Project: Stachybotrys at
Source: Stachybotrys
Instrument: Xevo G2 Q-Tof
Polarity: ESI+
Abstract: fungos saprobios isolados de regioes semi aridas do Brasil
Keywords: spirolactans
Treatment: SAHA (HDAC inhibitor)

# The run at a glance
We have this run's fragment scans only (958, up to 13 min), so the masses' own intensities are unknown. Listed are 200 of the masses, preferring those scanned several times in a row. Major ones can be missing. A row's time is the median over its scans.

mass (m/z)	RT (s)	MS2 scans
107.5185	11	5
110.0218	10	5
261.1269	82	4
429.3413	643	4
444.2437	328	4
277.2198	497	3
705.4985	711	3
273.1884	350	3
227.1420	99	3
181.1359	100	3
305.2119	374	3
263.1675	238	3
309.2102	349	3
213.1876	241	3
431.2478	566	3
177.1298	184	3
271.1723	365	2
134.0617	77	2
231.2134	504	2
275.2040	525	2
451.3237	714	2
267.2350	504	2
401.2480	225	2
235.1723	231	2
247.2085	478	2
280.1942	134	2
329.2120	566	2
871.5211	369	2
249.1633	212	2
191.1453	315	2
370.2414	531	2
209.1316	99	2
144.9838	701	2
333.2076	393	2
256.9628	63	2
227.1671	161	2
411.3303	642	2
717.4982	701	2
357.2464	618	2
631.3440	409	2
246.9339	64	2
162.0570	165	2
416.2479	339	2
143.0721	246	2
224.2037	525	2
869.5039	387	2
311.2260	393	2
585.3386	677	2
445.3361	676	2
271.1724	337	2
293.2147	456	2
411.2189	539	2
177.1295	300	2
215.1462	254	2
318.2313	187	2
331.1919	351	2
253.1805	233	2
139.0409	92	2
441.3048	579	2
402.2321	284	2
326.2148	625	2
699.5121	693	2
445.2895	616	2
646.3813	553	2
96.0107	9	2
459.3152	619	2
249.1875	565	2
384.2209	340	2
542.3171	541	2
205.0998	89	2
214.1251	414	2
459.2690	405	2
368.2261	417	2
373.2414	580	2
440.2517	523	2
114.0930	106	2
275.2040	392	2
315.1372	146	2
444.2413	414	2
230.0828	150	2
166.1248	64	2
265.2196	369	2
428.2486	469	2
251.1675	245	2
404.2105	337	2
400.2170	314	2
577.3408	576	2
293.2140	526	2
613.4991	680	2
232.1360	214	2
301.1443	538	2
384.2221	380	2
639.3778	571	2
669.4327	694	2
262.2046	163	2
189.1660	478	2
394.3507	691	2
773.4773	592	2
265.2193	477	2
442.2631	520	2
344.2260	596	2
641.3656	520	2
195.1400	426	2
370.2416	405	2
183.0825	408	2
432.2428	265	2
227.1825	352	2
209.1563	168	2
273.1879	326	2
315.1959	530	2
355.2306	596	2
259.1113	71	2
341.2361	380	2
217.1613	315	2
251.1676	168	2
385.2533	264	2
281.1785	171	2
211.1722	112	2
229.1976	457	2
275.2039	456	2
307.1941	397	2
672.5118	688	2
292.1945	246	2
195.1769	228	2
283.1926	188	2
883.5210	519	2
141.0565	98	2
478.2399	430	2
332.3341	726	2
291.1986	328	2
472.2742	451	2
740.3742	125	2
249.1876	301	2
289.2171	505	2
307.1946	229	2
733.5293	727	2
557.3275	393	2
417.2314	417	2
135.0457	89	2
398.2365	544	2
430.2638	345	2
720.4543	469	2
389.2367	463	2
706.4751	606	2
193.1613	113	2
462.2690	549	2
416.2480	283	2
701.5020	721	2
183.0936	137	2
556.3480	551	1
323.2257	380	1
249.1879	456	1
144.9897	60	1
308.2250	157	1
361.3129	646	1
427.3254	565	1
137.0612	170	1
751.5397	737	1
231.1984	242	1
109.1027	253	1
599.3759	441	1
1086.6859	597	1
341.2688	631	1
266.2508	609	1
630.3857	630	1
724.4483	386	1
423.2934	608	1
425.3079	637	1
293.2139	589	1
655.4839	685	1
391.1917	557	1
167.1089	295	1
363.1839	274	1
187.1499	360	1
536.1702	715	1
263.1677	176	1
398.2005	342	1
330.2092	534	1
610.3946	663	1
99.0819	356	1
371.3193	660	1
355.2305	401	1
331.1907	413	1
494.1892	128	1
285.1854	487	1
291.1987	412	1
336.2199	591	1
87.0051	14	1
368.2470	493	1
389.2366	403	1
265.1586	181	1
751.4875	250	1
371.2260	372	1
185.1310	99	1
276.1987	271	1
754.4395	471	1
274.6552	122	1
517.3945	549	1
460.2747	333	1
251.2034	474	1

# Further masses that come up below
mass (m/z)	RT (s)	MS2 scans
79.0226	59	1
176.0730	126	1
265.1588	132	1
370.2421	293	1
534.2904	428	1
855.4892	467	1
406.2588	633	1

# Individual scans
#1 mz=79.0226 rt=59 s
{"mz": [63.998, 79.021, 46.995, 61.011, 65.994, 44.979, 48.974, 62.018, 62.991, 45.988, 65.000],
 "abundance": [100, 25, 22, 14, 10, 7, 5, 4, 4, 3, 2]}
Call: [M+H]+ of C2H6OS, probably Dimethyl sulfoxide, C[S+](C)[O-]. Likely class: Sulfoxides.
Structure candidates for C2H6OS [M+H]+, most likely first:
- Dimethyl sulfoxide, C[S+](C)[O-]: 0.90
- other: 0.10
Peak formulas, by exact mass:
- 44.979: CHS+
- 46.995: CH3S+ loss of CH4O
- 48.974: HOS+ loss of C2H6
- 61.011: C2H5S+ loss of H2O
- 79.021: C2H7OS+ precursor

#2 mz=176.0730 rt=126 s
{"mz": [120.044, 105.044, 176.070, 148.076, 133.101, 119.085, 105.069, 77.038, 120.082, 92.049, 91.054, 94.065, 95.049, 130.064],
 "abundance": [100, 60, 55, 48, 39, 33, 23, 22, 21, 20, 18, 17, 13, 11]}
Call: Tentatively 4-Anilino-4-oxobutanoic acid, O=C(O)CCC(=O)Nc1ccccc1 (C10H11NO3, [M+H-H2O]+).
Structure candidates, most likely first:
- 4-Anilino-4-oxobutanoic acid, O=C(O)CCC(=O)Nc1ccccc1 as [M+H-H2O]+: 0.67
- 1-phenylpyrrolidine-2,5-dione, O=C1CCC(=O)N1c1ccccc1 as [M+H]+: 0.08
- other: 0.25
Peak formulas, by exact mass:
- 77.038: C6H5+ loss of C4H5NO2
- 91.054: C7H7+ loss of C3H3NO2
- 92.049: C6H6N+ loss of C4H4O2
- 94.065: C6H8N+ loss of C4H2O2
- 95.049: C6H7O+ loss of C4H3NO
- 105.069: C8H9+ loss of C2HNO2
- 120.044: C7H6NO+ loss of C3H4O
- 130.064: C9H8N+ loss of CH2O2
- 148.076: C9H10NO+ loss of CO
- 176.070: C10H10NO2+ precursor

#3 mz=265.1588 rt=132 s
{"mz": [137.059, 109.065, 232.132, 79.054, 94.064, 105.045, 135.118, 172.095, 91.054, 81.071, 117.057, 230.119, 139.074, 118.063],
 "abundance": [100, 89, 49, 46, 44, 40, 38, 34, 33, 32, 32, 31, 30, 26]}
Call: Tentatively Vorinostat, O=C(CCCCCCC(=O)Nc1ccccc1)NO (C14H20N2O3, [M+H]+).
Structure candidates for C14H20N2O3 [M+H]+, most likely first:
- Vorinostat, O=C(CCCCCCC(=O)Nc1ccccc1)NO: 0.58
- other: 0.42
Peak formulas, by exact mass:
- 79.054: C6H7+
- 81.071: C6H9+
- 91.054: C7H7+
- 94.064: C6H8N+
- 105.045: C6H5N2+
- 109.065: C7H9O+
- 117.057: C8H7N+•
- 137.059: C8H9O2+
- 172.095: C8H14NO3+ loss of C6H7N

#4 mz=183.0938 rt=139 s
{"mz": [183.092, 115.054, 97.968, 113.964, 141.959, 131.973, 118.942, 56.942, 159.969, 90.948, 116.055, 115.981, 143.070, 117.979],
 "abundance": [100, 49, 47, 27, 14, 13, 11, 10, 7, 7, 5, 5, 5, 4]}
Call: Tentatively Harman, Cc1nccc2c1[nH]c1ccccc12 or a related isomer (C12H10N2, [M+H]+).

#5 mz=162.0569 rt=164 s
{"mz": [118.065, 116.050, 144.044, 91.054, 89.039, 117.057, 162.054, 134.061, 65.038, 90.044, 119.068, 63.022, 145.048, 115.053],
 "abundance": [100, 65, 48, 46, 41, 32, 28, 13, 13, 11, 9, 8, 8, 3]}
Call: [M+H]+ of C9H7NO2. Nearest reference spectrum Indole-3-carboxylic acid, O=C(O)c1c[nH]c2ccccc12; the fit is partial, so an isomer is as likely. Belongs to Indoles and derivatives.
Peak formulas, by exact mass:
- 65.038: C5H5+ loss of C4H3NO2
- 89.039: C7H5+ loss of C2H3NO2
- 91.054: C7H7+ loss of C2HNO2
- 116.050: C8H6N+ loss of CH2O2
- 117.057: C8H7N+•
- 118.065: C8H8N+ loss of CO2
- 144.044: C9H6NO+ loss of H2O
- 162.054: C9H8NO2+ precursor

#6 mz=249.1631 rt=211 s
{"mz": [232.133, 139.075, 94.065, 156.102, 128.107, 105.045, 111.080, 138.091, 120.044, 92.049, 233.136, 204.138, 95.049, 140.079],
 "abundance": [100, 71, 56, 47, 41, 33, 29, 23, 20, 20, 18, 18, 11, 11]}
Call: Tentatively N'-phenyloctanediamide, NC(=O)CCCCCCC(=O)Nc1ccccc1 (C14H20N2O2, [M+H]+). Likely class: Benzene and substituted derivatives.
Structure candidates for C14H20N2O2 [M+H]+, most likely first:
- N'-phenyloctanediamide, NC(=O)CCCCCCC(=O)Nc1ccccc1: 0.66
- other: 0.34
Peak formulas, by exact mass:
- 92.049: C6H6N+
- 94.065: C6H8N+
- 95.049: C6H7O+
- 105.045: C6H5N2+
- 111.080: C7H11O+
- 120.044: C7H6NO+
- 128.107: C7H14NO+
- 138.091: C8H12NO+
- 139.075: C8H11O2+
- 156.102: C8H14NO2+ loss of C6H7N
- 204.138: C13H18NO+ loss of CH3NO
- 232.133: C14H18NO2+ loss of NH3

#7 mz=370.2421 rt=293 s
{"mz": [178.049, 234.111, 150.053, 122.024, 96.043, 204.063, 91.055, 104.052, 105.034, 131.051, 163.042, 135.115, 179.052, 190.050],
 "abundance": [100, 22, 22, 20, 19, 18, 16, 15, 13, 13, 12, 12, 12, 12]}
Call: Tentatively Chartarutine B, CC(C)=CCCC(C)=CCCC(C)=CCc1c(O)cc2c(c1O)CNC2=O or a related isomer (C23H31NO3, [M+H]+). A better scan would help confirm this.
Structure candidates for C23H31NO3 [M+H]+, most likely first:
- Chartarutine B, CC(C)=CCCC(C)=CCCC(C)=CCc1c(O)cc2c(c1O)CNC2=O: 0.33
- other: 0.67
Peak formulas, by exact mass:
- 91.055: C7H7+
- 105.034: C7H5O+
- 122.024: C6H4NO2+
- 178.049: C9H8NO3+
- 190.050: C10H8NO3+
- 234.111: C13H16NO3+

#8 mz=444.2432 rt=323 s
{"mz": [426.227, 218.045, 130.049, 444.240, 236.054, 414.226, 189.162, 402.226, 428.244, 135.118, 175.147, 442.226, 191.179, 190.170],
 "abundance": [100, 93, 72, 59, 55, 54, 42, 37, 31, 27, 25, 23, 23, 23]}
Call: Likely formula C25H33NO6 ([M+H]+, ion C25H34NO6+).
Peak formulas, by exact mass:
- 130.049: C5H8NO3+
- 175.147: C13H19+
- 189.162: C14H21+
- 191.179: C14H23+
- 218.045: C11H8NO4+
- 236.054: C11H10NO5+
- 402.226: C23H32NO5+ loss of C2H2O
- 414.226: C24H32NO5+ loss of CH2O
- 426.227: C25H32NO5+ loss of H2O
- 444.240: C25H34NO6+ precursor

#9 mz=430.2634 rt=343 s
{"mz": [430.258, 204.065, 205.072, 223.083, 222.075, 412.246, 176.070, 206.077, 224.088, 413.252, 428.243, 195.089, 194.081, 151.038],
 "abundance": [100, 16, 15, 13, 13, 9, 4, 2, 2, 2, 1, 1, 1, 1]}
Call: [M+H]+ of C25H35NO5; probably Stachybotramide, CC1CCC2C(C)(C)C(O)CCC2(C)C12Cc1c(O)cc3c(c1O2)CN(CCO)C3=O or a near isomer. Likely class: Isoindoles and derivatives.
Structure candidates for C25H35NO5 [M+H]+, most likely first:
- Stachybotramide, CC1CCC2C(C)(C)C(O)CCC2(C)C12Cc1c(O)cc3c(c1O2)CN(CCO)C3=O: 0.24
- Stachybotrin, CC1CCC2C(C)(C)C(O)CCC2(C)C12Cc1c(O)cc(C3=NCCO3)c(CO)c1O2: 0.08
- Chartarlactam H, CC1CCC2C(C)(C)C(O)CCC2(C)C12Cc1c(O)cc3c(c1O2)C(=O)N(CCO)C3: 0.05
- Spirodihydrobenzofuranlactam II, CC1CCC2C(C)(C)C(O)CCC2(C)C12Cc1c(cc3c(c1O)CN(CCO)C3=O)O2: 0.05
- other: 0.58
Peak formulas, by exact mass:
- 151.038: C8H7O3+
- 176.070: C10H10NO2+
- 194.081: C10H12NO3+
- 204.065: C11H10NO3+
- 205.072: C11H11NO3+•
- 222.075: C11H12NO4+
- 223.083: C11H13NO4+•
- 412.246: C25H34NO4+ loss of H2O
- 430.258: C25H36NO5+ precursor

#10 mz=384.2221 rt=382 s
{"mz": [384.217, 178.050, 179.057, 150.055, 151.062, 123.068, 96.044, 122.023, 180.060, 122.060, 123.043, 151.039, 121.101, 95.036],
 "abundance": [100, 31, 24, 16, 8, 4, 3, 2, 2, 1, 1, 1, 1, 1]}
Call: Tentatively Chartarlactam E, CC1CCC2C(C)(C)C(=O)CCC2(C)C12Cc1c(O)cc3c(c1O2)CNC3=O or a related isomer (C23H29NO4, [M+H]+). Likely class: Isoindoles and derivatives.
Structure candidates for C23H29NO4 [M+H]+, most likely first:
- Chartarlactam E, CC1CCC2C(C)(C)C(=O)CCC2(C)C12Cc1c(O)cc3c(c1O2)CNC3=O: 0.14
- CC1CCC2C(C)(C)C(=O)CCC23Oc2c(cc(O)c4c2CNC4=O)CC13C: 0.08
- CC1CCC2C(C)(C)C3OC3CC23Oc2c(c(O)cc4c2CNC4=O)CC13C: 0.06
- other: 0.72
Peak formulas, by exact mass:
- 96.044: C5H6NO+
- 122.023: C6H4NO2+
- 122.060: C7H8NO+
- 123.068: C7H9NO+•
- 150.055: C8H8NO2+
- 151.062: C8H9NO2+•
- 178.050: C9H8NO3+
- 179.057: C9H9NO3+•
- 384.217: C23H30NO4+ precursor

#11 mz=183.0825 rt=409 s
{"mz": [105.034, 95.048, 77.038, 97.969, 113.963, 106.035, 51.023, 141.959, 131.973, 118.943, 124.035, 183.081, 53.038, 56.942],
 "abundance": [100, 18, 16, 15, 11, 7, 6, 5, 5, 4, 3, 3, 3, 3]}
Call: [M+H]+ of C13H10O, probably Benzophenone, O=C(c1ccccc1)c1ccccc1. Likely class: Benzene and substituted derivatives.
Structure candidates for C13H10O [M+H]+, most likely first:
- Benzophenone, O=C(c1ccccc1)c1ccccc1: 0.71
- 1-phenylhepta-2,4-diyn-1-one, CCC#CC#CC(=O)c1ccccc1: 0.06
- 2-cyclopenta-2,4-dien-1-ylidene-1-phenylethanone, O=C(C=C1C=CC=C1)c1ccccc1: 0.05
- C=C1C=CC=C1C(=O)c1ccccc1 (in silico): 0.03
- other: 0.15
Peak formulas, by exact mass:
- 51.023: C4H3+
- 77.038: C6H5+ phenyl
- 95.048: C6H7O+ loss of C7H4
- 105.034: C7H5O+ benzoyl
- 183.081: C13H11O+ precursor

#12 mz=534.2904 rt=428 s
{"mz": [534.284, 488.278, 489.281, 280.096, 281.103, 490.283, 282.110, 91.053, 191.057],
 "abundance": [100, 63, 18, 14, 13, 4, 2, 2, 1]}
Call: Tentatively CC1CCC2C(C)(C)C(O)CCC2(C)C12Cc1c(O)cc3c(c1O2)CN(C(Cc1ccccc1)C(=O)O)C3=O or a related isomer (C32H39NO6, [M+H]+). Likely class: Carboxylic acids and derivatives.
Structure candidates for C32H39NO6 [M+H]+, most likely first:
- CC1CCC2C(C)(C)C(O)CCC2(C)C12Cc1c(O)cc3c(c1O2)CN(C(Cc1ccccc1)C(=O)O)C3=O: 0.40
- CC1CCC2C(C)(C)C(O)CCC23Oc2c(c(OCc4ccccc4)cc4c2CN(CC(=O)O)C4=O)CC13C: 0.17
- other: 0.43
Peak formulas, by exact mass:
- 280.096: C17H14NO3+
- 281.103: C14H17O6+
- 488.278: C31H38NO4+ loss of CH2O2
- 534.284: C32H40NO6+ precursor

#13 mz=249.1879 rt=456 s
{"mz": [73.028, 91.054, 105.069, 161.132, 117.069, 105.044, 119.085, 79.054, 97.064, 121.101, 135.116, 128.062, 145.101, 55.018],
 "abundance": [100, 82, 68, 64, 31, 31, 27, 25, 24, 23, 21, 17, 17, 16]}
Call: Tentatively the lipid FA 14:4 ethyl ester (C16H24O2, [M+H]+).
Peak formulas, by exact mass:
- 55.018: C3H3O+
- 73.028: C3H5O2+
- 79.054: C6H7+
- 91.054: C7H7+
- 97.064: C6H9O+
- 105.069: C8H9+
- 117.069: C9H9+
- 119.085: C9H11+
- 128.062: C10H8+•
- 135.116: C10H15+
- 145.101: C11H13+
- 161.132: C12H17+ loss of C4H8O2

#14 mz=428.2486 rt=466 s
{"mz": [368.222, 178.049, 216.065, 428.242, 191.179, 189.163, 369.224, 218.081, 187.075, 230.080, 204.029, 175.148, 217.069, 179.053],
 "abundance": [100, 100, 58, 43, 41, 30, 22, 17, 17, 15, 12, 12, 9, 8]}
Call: [M+H]+ of C25H33NO5; probably Stachybomycin E, CC(=O)OC1CCC2(C)C(CCC(C)C23Cc2c(O)cc4c(c2O3)CN=C4O)C1(C)C or a near isomer. Likely class: Isoindoles and derivatives.
Peak formulas, by exact mass:
- 175.148: C13H19+
- 178.049: C9H8NO3+
- 187.075: C12H11O2+
- 189.163: C14H21+
- 191.179: C14H23+
- 204.029: C10H6NO4+
- 216.065: C12H10NO3+
- 218.081: C12H12NO3+
- 230.080: C13H12NO3+
- 368.222: C23H30NO3+ loss of C2H4O2
- 428.242: C25H34NO5+ precursor

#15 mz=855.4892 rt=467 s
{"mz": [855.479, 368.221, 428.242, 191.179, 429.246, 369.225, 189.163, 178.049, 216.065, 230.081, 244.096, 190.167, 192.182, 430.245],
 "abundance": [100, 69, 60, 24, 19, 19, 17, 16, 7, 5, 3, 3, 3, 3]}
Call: Appears at about the same time as scan 14, and the two masses fit one molecule, C25H33NO5, as [M+H]+ there and [2M+H]+ here. Tentatively Stachybomycin E, CC(=O)OC1CCC2(C)C(CCC(C)C23Cc2c(O)cc4c(c2O3)CN=C4O)C1(C)C or a related isomer (C25H33NO5, [2M+H]+). This ion alone may not settle the call.
Peak formulas, by exact mass:
- 178.049: C9H8NO3+
- 189.163: C14H21+
- 191.179: C14H23+
- 216.065: C12H10NO3+
- 230.081: C13H12NO3+
- 244.096: C14H14NO3+
- 368.221: C23H30NO3+
- 428.242: C25H34NO5+
- 855.479: C50H67N2O10+ precursor

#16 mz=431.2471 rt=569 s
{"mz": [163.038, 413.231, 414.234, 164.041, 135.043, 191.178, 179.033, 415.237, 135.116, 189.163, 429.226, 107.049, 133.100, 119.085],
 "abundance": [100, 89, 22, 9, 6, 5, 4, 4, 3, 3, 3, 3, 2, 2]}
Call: [M+H]+ of C25H34O6; probably Stachybotrysin B, CC(=O)OC1CCC2(C)C(CCC(C)C23Cc2c(O)cc(CO)c(C=O)c2O3)C1(C)C or a near isomer.
Structure candidates for C25H34O6 [M+H]+, most likely first:
- Stachybotrysin B, CC(=O)OC1CCC2(C)C(CCC(C)C23Cc2c(O)cc(CO)c(C=O)c2O3)C1(C)C: 0.25
- Myrothecisin C, CC(=O)OC1CC=C2C(CCC(C)C2(C)Cc2c(O)cc(CO)c(C=O)c2O)C1(C)C: 0.06
- Hongoquercin B, CC(=O)OC1CCC2(C)C3Cc4c(cc(C)c(C(=O)O)c4O)OC3(C)CCC2C1(C)C: 0.04
- CC(=O)OC1CCC2(C)C(CCC(C)C23Cc2c(cc(CO)c(C=O)c2O)O3)C1(C)C (in silico): 0.03
- other: 0.62
Peak formulas, by exact mass:
- 135.043: C8H7O2+
- 163.038: C9H7O3+
- 191.178: C14H23+
- 413.231: C25H33O5+ loss of H2O

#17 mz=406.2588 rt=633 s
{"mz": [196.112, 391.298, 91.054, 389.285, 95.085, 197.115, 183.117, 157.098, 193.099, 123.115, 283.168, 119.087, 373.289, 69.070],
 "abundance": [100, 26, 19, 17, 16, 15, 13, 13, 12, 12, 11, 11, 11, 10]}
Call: Tentatively diAMS, CC(C)(c1ccccc1)c1ccc(Nc2ccc(C(C)(C)c3ccccc3)cc2)cc1 or a related isomer (C30H31N, [M+H]+). A better scan would help confirm this.
Structure candidates for C30H31N [M+H]+, most likely first:
- diAMS, CC(C)(c1ccccc1)c1ccc(Nc2ccc(C(C)(C)c3ccccc3)cc2)cc1: 0.42
- other: 0.58
Peak formulas, by exact mass:
- 69.070: C5H9+
- 91.054: C7H7+
- 95.085: C7H11+
- 183.117: C14H15+
- 196.112: C14H14N+

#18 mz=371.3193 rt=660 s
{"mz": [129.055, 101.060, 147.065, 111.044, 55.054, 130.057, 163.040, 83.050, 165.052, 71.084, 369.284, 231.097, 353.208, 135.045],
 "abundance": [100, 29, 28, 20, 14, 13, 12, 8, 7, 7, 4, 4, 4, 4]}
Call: Tentative: Di(2-ethylhexyl) adipate (C22H42O4, [M+H]+), CCCCC(CC)COC(=O)CCCCC(=O)OCC(CC)CCCC, or a close isomer. (Fatty Acyls).
Peak formulas, by exact mass:
- 55.054: C4H7+
- 71.084: C5H11+
- 83.050: C5H7O+
- 101.060: C5H9O2+
- 111.044: C6H7O2+
- 129.055: C6H9O3+
- 147.065: C6H11O4+

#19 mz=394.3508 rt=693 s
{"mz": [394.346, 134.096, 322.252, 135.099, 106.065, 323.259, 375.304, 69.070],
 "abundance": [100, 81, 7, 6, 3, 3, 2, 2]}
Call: Tentatively DODPA, CC(C)(C)CC(C)(C)c1ccc(Nc2ccc(C(C)(C)CC(C)(C)C)cc2)cc1 (C28H43N, [M+H]+). Likely class: Benzene and substituted derivatives.
Structure candidates for C28H43N [M+H]+, most likely first:
- DODPA, CC(C)(C)CC(C)(C)c1ccc(Nc2ccc(C(C)(C)CC(C)(C)C)cc2)cc1: 0.69
- CCCCCC(C)(C)c1ccc(Nc2ccc(C(C)(C)CCCCC)cc2)cc1: 0.12
- CCC(C)(C)C(C)(C)c1ccc(Nc2ccc(C(C)(C)C(C)(C)CC)cc2)cc1: 0.04
- other: 0.15
Peak formulas, by exact mass:
- 134.096: C9H12N+
- 322.252: C23H32N+ loss of C5H12
- 394.346: C28H44N+ precursor

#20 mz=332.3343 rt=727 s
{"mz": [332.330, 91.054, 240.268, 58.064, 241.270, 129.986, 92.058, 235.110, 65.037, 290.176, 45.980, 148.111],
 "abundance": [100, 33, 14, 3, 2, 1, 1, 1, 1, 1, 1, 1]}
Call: [M]+ of C23H42N; probably Benzyl-dimethyl-tetradecylammonium, CCCCCCCCCCCCCC[N+](C)(C)Cc1ccccc1 or a near isomer. Likely class: Benzene and substituted derivatives. A better scan would help confirm this.
Peak formulas, by exact mass:
- 58.064: C3H8N+
- 91.054: C7H7+
- 240.268: C16H34N+ loss of C7H8
- 332.330: C23H42N+ precursor

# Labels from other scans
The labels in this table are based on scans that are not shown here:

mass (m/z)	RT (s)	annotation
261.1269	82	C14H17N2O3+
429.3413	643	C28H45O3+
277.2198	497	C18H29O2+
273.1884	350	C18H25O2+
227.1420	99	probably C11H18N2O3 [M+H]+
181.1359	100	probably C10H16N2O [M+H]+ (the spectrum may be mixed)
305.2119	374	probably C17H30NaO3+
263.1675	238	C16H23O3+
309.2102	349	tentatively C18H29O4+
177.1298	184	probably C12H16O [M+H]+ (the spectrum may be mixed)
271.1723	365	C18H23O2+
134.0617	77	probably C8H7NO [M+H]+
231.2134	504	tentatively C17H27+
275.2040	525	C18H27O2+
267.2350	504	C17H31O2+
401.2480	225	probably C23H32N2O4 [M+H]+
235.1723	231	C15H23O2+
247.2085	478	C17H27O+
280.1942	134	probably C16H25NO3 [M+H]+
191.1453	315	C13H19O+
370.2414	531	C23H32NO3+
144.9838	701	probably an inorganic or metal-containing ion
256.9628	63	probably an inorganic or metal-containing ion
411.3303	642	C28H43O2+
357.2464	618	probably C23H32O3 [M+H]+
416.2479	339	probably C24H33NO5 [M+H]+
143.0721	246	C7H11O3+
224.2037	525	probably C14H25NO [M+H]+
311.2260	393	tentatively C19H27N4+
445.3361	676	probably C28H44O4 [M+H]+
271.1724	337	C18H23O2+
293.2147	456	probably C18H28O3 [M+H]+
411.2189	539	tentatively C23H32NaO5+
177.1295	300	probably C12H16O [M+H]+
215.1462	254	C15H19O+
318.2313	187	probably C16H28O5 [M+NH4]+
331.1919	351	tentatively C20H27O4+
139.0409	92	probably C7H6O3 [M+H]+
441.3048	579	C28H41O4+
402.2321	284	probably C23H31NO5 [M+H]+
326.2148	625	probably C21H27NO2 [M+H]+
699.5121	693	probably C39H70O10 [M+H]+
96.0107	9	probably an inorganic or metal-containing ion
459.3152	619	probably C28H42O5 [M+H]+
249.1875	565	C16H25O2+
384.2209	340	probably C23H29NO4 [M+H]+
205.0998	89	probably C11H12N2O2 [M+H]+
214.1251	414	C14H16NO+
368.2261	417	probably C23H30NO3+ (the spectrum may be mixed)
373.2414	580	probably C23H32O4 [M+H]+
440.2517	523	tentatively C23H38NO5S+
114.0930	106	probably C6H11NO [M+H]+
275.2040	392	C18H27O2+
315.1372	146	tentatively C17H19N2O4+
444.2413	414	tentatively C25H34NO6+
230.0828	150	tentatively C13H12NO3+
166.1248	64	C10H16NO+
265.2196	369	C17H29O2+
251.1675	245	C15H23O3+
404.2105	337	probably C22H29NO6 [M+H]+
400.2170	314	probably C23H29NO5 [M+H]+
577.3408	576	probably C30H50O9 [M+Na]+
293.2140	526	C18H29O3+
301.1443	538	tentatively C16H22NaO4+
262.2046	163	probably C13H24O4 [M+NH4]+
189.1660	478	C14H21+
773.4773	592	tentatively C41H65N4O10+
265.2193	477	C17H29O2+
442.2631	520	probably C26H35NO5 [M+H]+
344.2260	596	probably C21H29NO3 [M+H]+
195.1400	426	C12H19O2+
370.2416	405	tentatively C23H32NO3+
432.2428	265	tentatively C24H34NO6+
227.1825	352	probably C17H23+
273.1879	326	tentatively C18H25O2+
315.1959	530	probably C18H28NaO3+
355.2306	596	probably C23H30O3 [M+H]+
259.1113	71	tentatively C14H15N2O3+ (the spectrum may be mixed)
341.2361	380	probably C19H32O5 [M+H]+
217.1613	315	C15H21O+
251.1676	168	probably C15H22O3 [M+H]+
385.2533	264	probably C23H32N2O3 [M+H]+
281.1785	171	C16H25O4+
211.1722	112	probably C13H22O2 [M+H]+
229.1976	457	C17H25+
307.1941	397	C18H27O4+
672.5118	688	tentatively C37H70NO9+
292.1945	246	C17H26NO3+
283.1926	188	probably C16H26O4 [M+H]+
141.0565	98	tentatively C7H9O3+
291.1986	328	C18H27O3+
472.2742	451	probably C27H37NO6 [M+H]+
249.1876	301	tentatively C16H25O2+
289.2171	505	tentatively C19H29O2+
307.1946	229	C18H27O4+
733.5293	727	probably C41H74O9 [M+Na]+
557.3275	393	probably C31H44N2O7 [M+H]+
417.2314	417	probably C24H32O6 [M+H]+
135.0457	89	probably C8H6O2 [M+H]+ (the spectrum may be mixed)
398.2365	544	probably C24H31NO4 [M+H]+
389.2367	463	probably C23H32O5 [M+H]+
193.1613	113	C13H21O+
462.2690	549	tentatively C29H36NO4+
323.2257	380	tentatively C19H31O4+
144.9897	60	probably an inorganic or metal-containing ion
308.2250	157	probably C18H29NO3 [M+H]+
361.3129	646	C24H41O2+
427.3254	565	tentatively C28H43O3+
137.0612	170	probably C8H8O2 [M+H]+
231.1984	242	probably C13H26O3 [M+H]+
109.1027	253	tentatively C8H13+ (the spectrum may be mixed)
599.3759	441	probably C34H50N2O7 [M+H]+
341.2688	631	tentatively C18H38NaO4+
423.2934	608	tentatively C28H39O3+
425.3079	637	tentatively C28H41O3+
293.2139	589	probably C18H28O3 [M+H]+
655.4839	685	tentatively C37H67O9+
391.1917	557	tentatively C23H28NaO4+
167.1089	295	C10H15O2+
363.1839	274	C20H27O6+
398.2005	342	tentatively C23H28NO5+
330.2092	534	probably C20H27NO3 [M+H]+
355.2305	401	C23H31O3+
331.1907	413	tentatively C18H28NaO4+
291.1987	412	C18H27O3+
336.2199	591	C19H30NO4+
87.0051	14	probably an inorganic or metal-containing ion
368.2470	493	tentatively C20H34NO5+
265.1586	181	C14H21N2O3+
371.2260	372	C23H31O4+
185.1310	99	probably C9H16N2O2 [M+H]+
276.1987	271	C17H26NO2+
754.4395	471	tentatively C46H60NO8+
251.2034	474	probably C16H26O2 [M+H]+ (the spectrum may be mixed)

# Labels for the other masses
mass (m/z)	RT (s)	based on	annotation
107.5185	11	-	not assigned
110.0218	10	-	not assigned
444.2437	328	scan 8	probably C25H33NO6 [M+H]+
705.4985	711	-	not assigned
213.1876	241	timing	probably [M+H-H2O]+ of the molecule that gives 231.1984 (C13H26O3)
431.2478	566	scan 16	likely Stachybotrysin B or an isomer, C25H34O6 [M+H]+
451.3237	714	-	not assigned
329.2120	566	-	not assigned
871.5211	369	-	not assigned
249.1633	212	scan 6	tentatively N'-phenyloctanediamide, C14H20N2O2 [M+H]+
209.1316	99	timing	probably [M+H-H2O]+ of the molecule that gives 227.1420 (C11H18N2O3)
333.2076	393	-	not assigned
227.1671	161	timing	probably [M+H-H2O]+ of the molecule that gives 262.2046 (C13H24O4)
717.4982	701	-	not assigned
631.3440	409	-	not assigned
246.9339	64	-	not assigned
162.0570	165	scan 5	tentatively Indole-3-carboxylic acid or an isomer, C9H7NO2 [M+H]+
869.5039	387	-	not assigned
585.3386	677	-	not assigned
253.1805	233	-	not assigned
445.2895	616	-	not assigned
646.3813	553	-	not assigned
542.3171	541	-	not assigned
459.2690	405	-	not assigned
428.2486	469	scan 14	likely Stachybomycin E or an isomer, C25H33NO5 [M+H]+
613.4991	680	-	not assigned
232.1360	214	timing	probably [M+H-NH3]+ of the molecule that gives 249.1633 (tentatively N'-phenyloctanediamide)
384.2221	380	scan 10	tentatively Chartarlactam E or an isomer, C23H29NO4 [M+H]+
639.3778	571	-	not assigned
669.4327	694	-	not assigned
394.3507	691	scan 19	tentatively DODPA, C28H43N [M+H]+, usually a lab contaminant
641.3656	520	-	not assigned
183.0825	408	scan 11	likely Benzophenone, C13H10O [M+H]+, usually a lab contaminant
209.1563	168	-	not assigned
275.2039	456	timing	probably [M+H-H2O]+ of the molecule that gives 293.2147 (C18H28O3)
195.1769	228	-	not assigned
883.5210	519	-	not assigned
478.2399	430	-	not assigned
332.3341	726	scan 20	likely Benzyl-dimethyl-tetradecylammonium or an isomer, C23H42N [M]+, usually a lab contaminant
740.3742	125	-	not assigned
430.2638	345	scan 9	likely Stachybotramide or an isomer, C25H35NO5 [M+H]+
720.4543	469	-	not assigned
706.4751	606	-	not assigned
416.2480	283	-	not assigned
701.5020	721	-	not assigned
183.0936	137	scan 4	tentatively Harman or an isomer, C12H10N2 [M+H]+
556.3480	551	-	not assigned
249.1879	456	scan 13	tentatively FA 14:4 ethyl ester, C16H24O2 [M+H]+
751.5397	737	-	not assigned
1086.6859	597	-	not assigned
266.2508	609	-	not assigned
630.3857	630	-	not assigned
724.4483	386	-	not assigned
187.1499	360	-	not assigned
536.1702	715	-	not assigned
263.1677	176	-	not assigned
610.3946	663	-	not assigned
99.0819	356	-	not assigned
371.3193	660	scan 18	tentatively Di(2-ethylhexyl) adipate or an isomer, C22H42O4 [M+H]+, usually a lab contaminant
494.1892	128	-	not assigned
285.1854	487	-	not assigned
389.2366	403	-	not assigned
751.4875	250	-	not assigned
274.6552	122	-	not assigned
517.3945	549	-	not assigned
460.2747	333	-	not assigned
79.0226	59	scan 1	likely Dimethyl sulfoxide, C2H6OS [M+H]+, usually a lab contaminant
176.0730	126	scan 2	tentatively 4-Anilino-4-oxobutanoic acid, C10H11NO3 [M+H-H2O]+
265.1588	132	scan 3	tentatively Vorinostat, C14H20N2O3 [M+H]+
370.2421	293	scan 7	tentatively Chartarutine B or an isomer, C23H31NO3 [M+H]+
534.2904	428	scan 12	tentatively CC1CCC2C(C)(C)C(O)CCC2(C)C12Cc1c(O)cc3c(c1O2)CN(C(Cc1ccccc1)C(=O)O)C3=O or an isomer, C32H39NO6 [M+H]+
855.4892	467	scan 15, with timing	probably [2M+H]+ of the molecule that gives 428.2486 (likely Stachybomycin E or an isomer)
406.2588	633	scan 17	tentatively diAMS or an isomer, C30H31N [M+H]+, usually a lab contaminant

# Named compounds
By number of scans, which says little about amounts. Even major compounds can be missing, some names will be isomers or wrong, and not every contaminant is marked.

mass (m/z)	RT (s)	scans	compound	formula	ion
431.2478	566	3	likely Stachybotrysin B or an isomer	C25H34O6	[M+H]+
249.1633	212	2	tentatively N'-phenyloctanediamide	C14H20N2O2	[M+H]+
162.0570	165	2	tentatively Indole-3-carboxylic acid or an isomer	C9H7NO2	[M+H]+
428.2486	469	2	likely Stachybomycin E or an isomer	C25H33NO5	[M+H]+
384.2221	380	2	tentatively Chartarlactam E or an isomer	C23H29NO4	[M+H]+
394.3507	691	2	tentatively DODPA, usually a lab contaminant	C28H43N	[M+H]+
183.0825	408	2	likely Benzophenone, usually a lab contaminant	C13H10O	[M+H]+
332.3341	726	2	likely Benzyl-dimethyl-tetradecylammonium or an isomer, usually a lab contaminant	C23H42N	[M]+
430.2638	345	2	likely Stachybotramide or an isomer	C25H35NO5	[M+H]+
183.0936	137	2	tentatively Harman or an isomer	C12H10N2	[M+H]+
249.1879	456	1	tentatively FA 14:4 ethyl ester	C16H24O2	[M+H]+
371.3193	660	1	tentatively Di(2-ethylhexyl) adipate or an isomer, usually a lab contaminant	C22H42O4	[M+H]+
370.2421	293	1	tentatively Chartarutine B or an isomer	C23H31NO3	[M+H]+
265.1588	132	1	tentatively Vorinostat	C14H20N2O3	[M+H]+
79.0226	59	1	likely Dimethyl sulfoxide, usually a lab contaminant	C2H6OS	[M+H]+
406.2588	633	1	tentatively diAMS or an isomer, usually a lab contaminant	C30H31N	[M+H]+
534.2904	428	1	tentatively CC1CCC2C(C)(C)C(O)CCC2(C)C12Cc1c(O)cc3c(c1O2)CN(C(Cc1ccccc1)C(=O)O)C3=O or an isomer	C32H39NO6	[M+H]+
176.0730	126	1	tentatively 4-Anilino-4-oxobutanoic acid	C10H11NO3	[M+H-H2O]+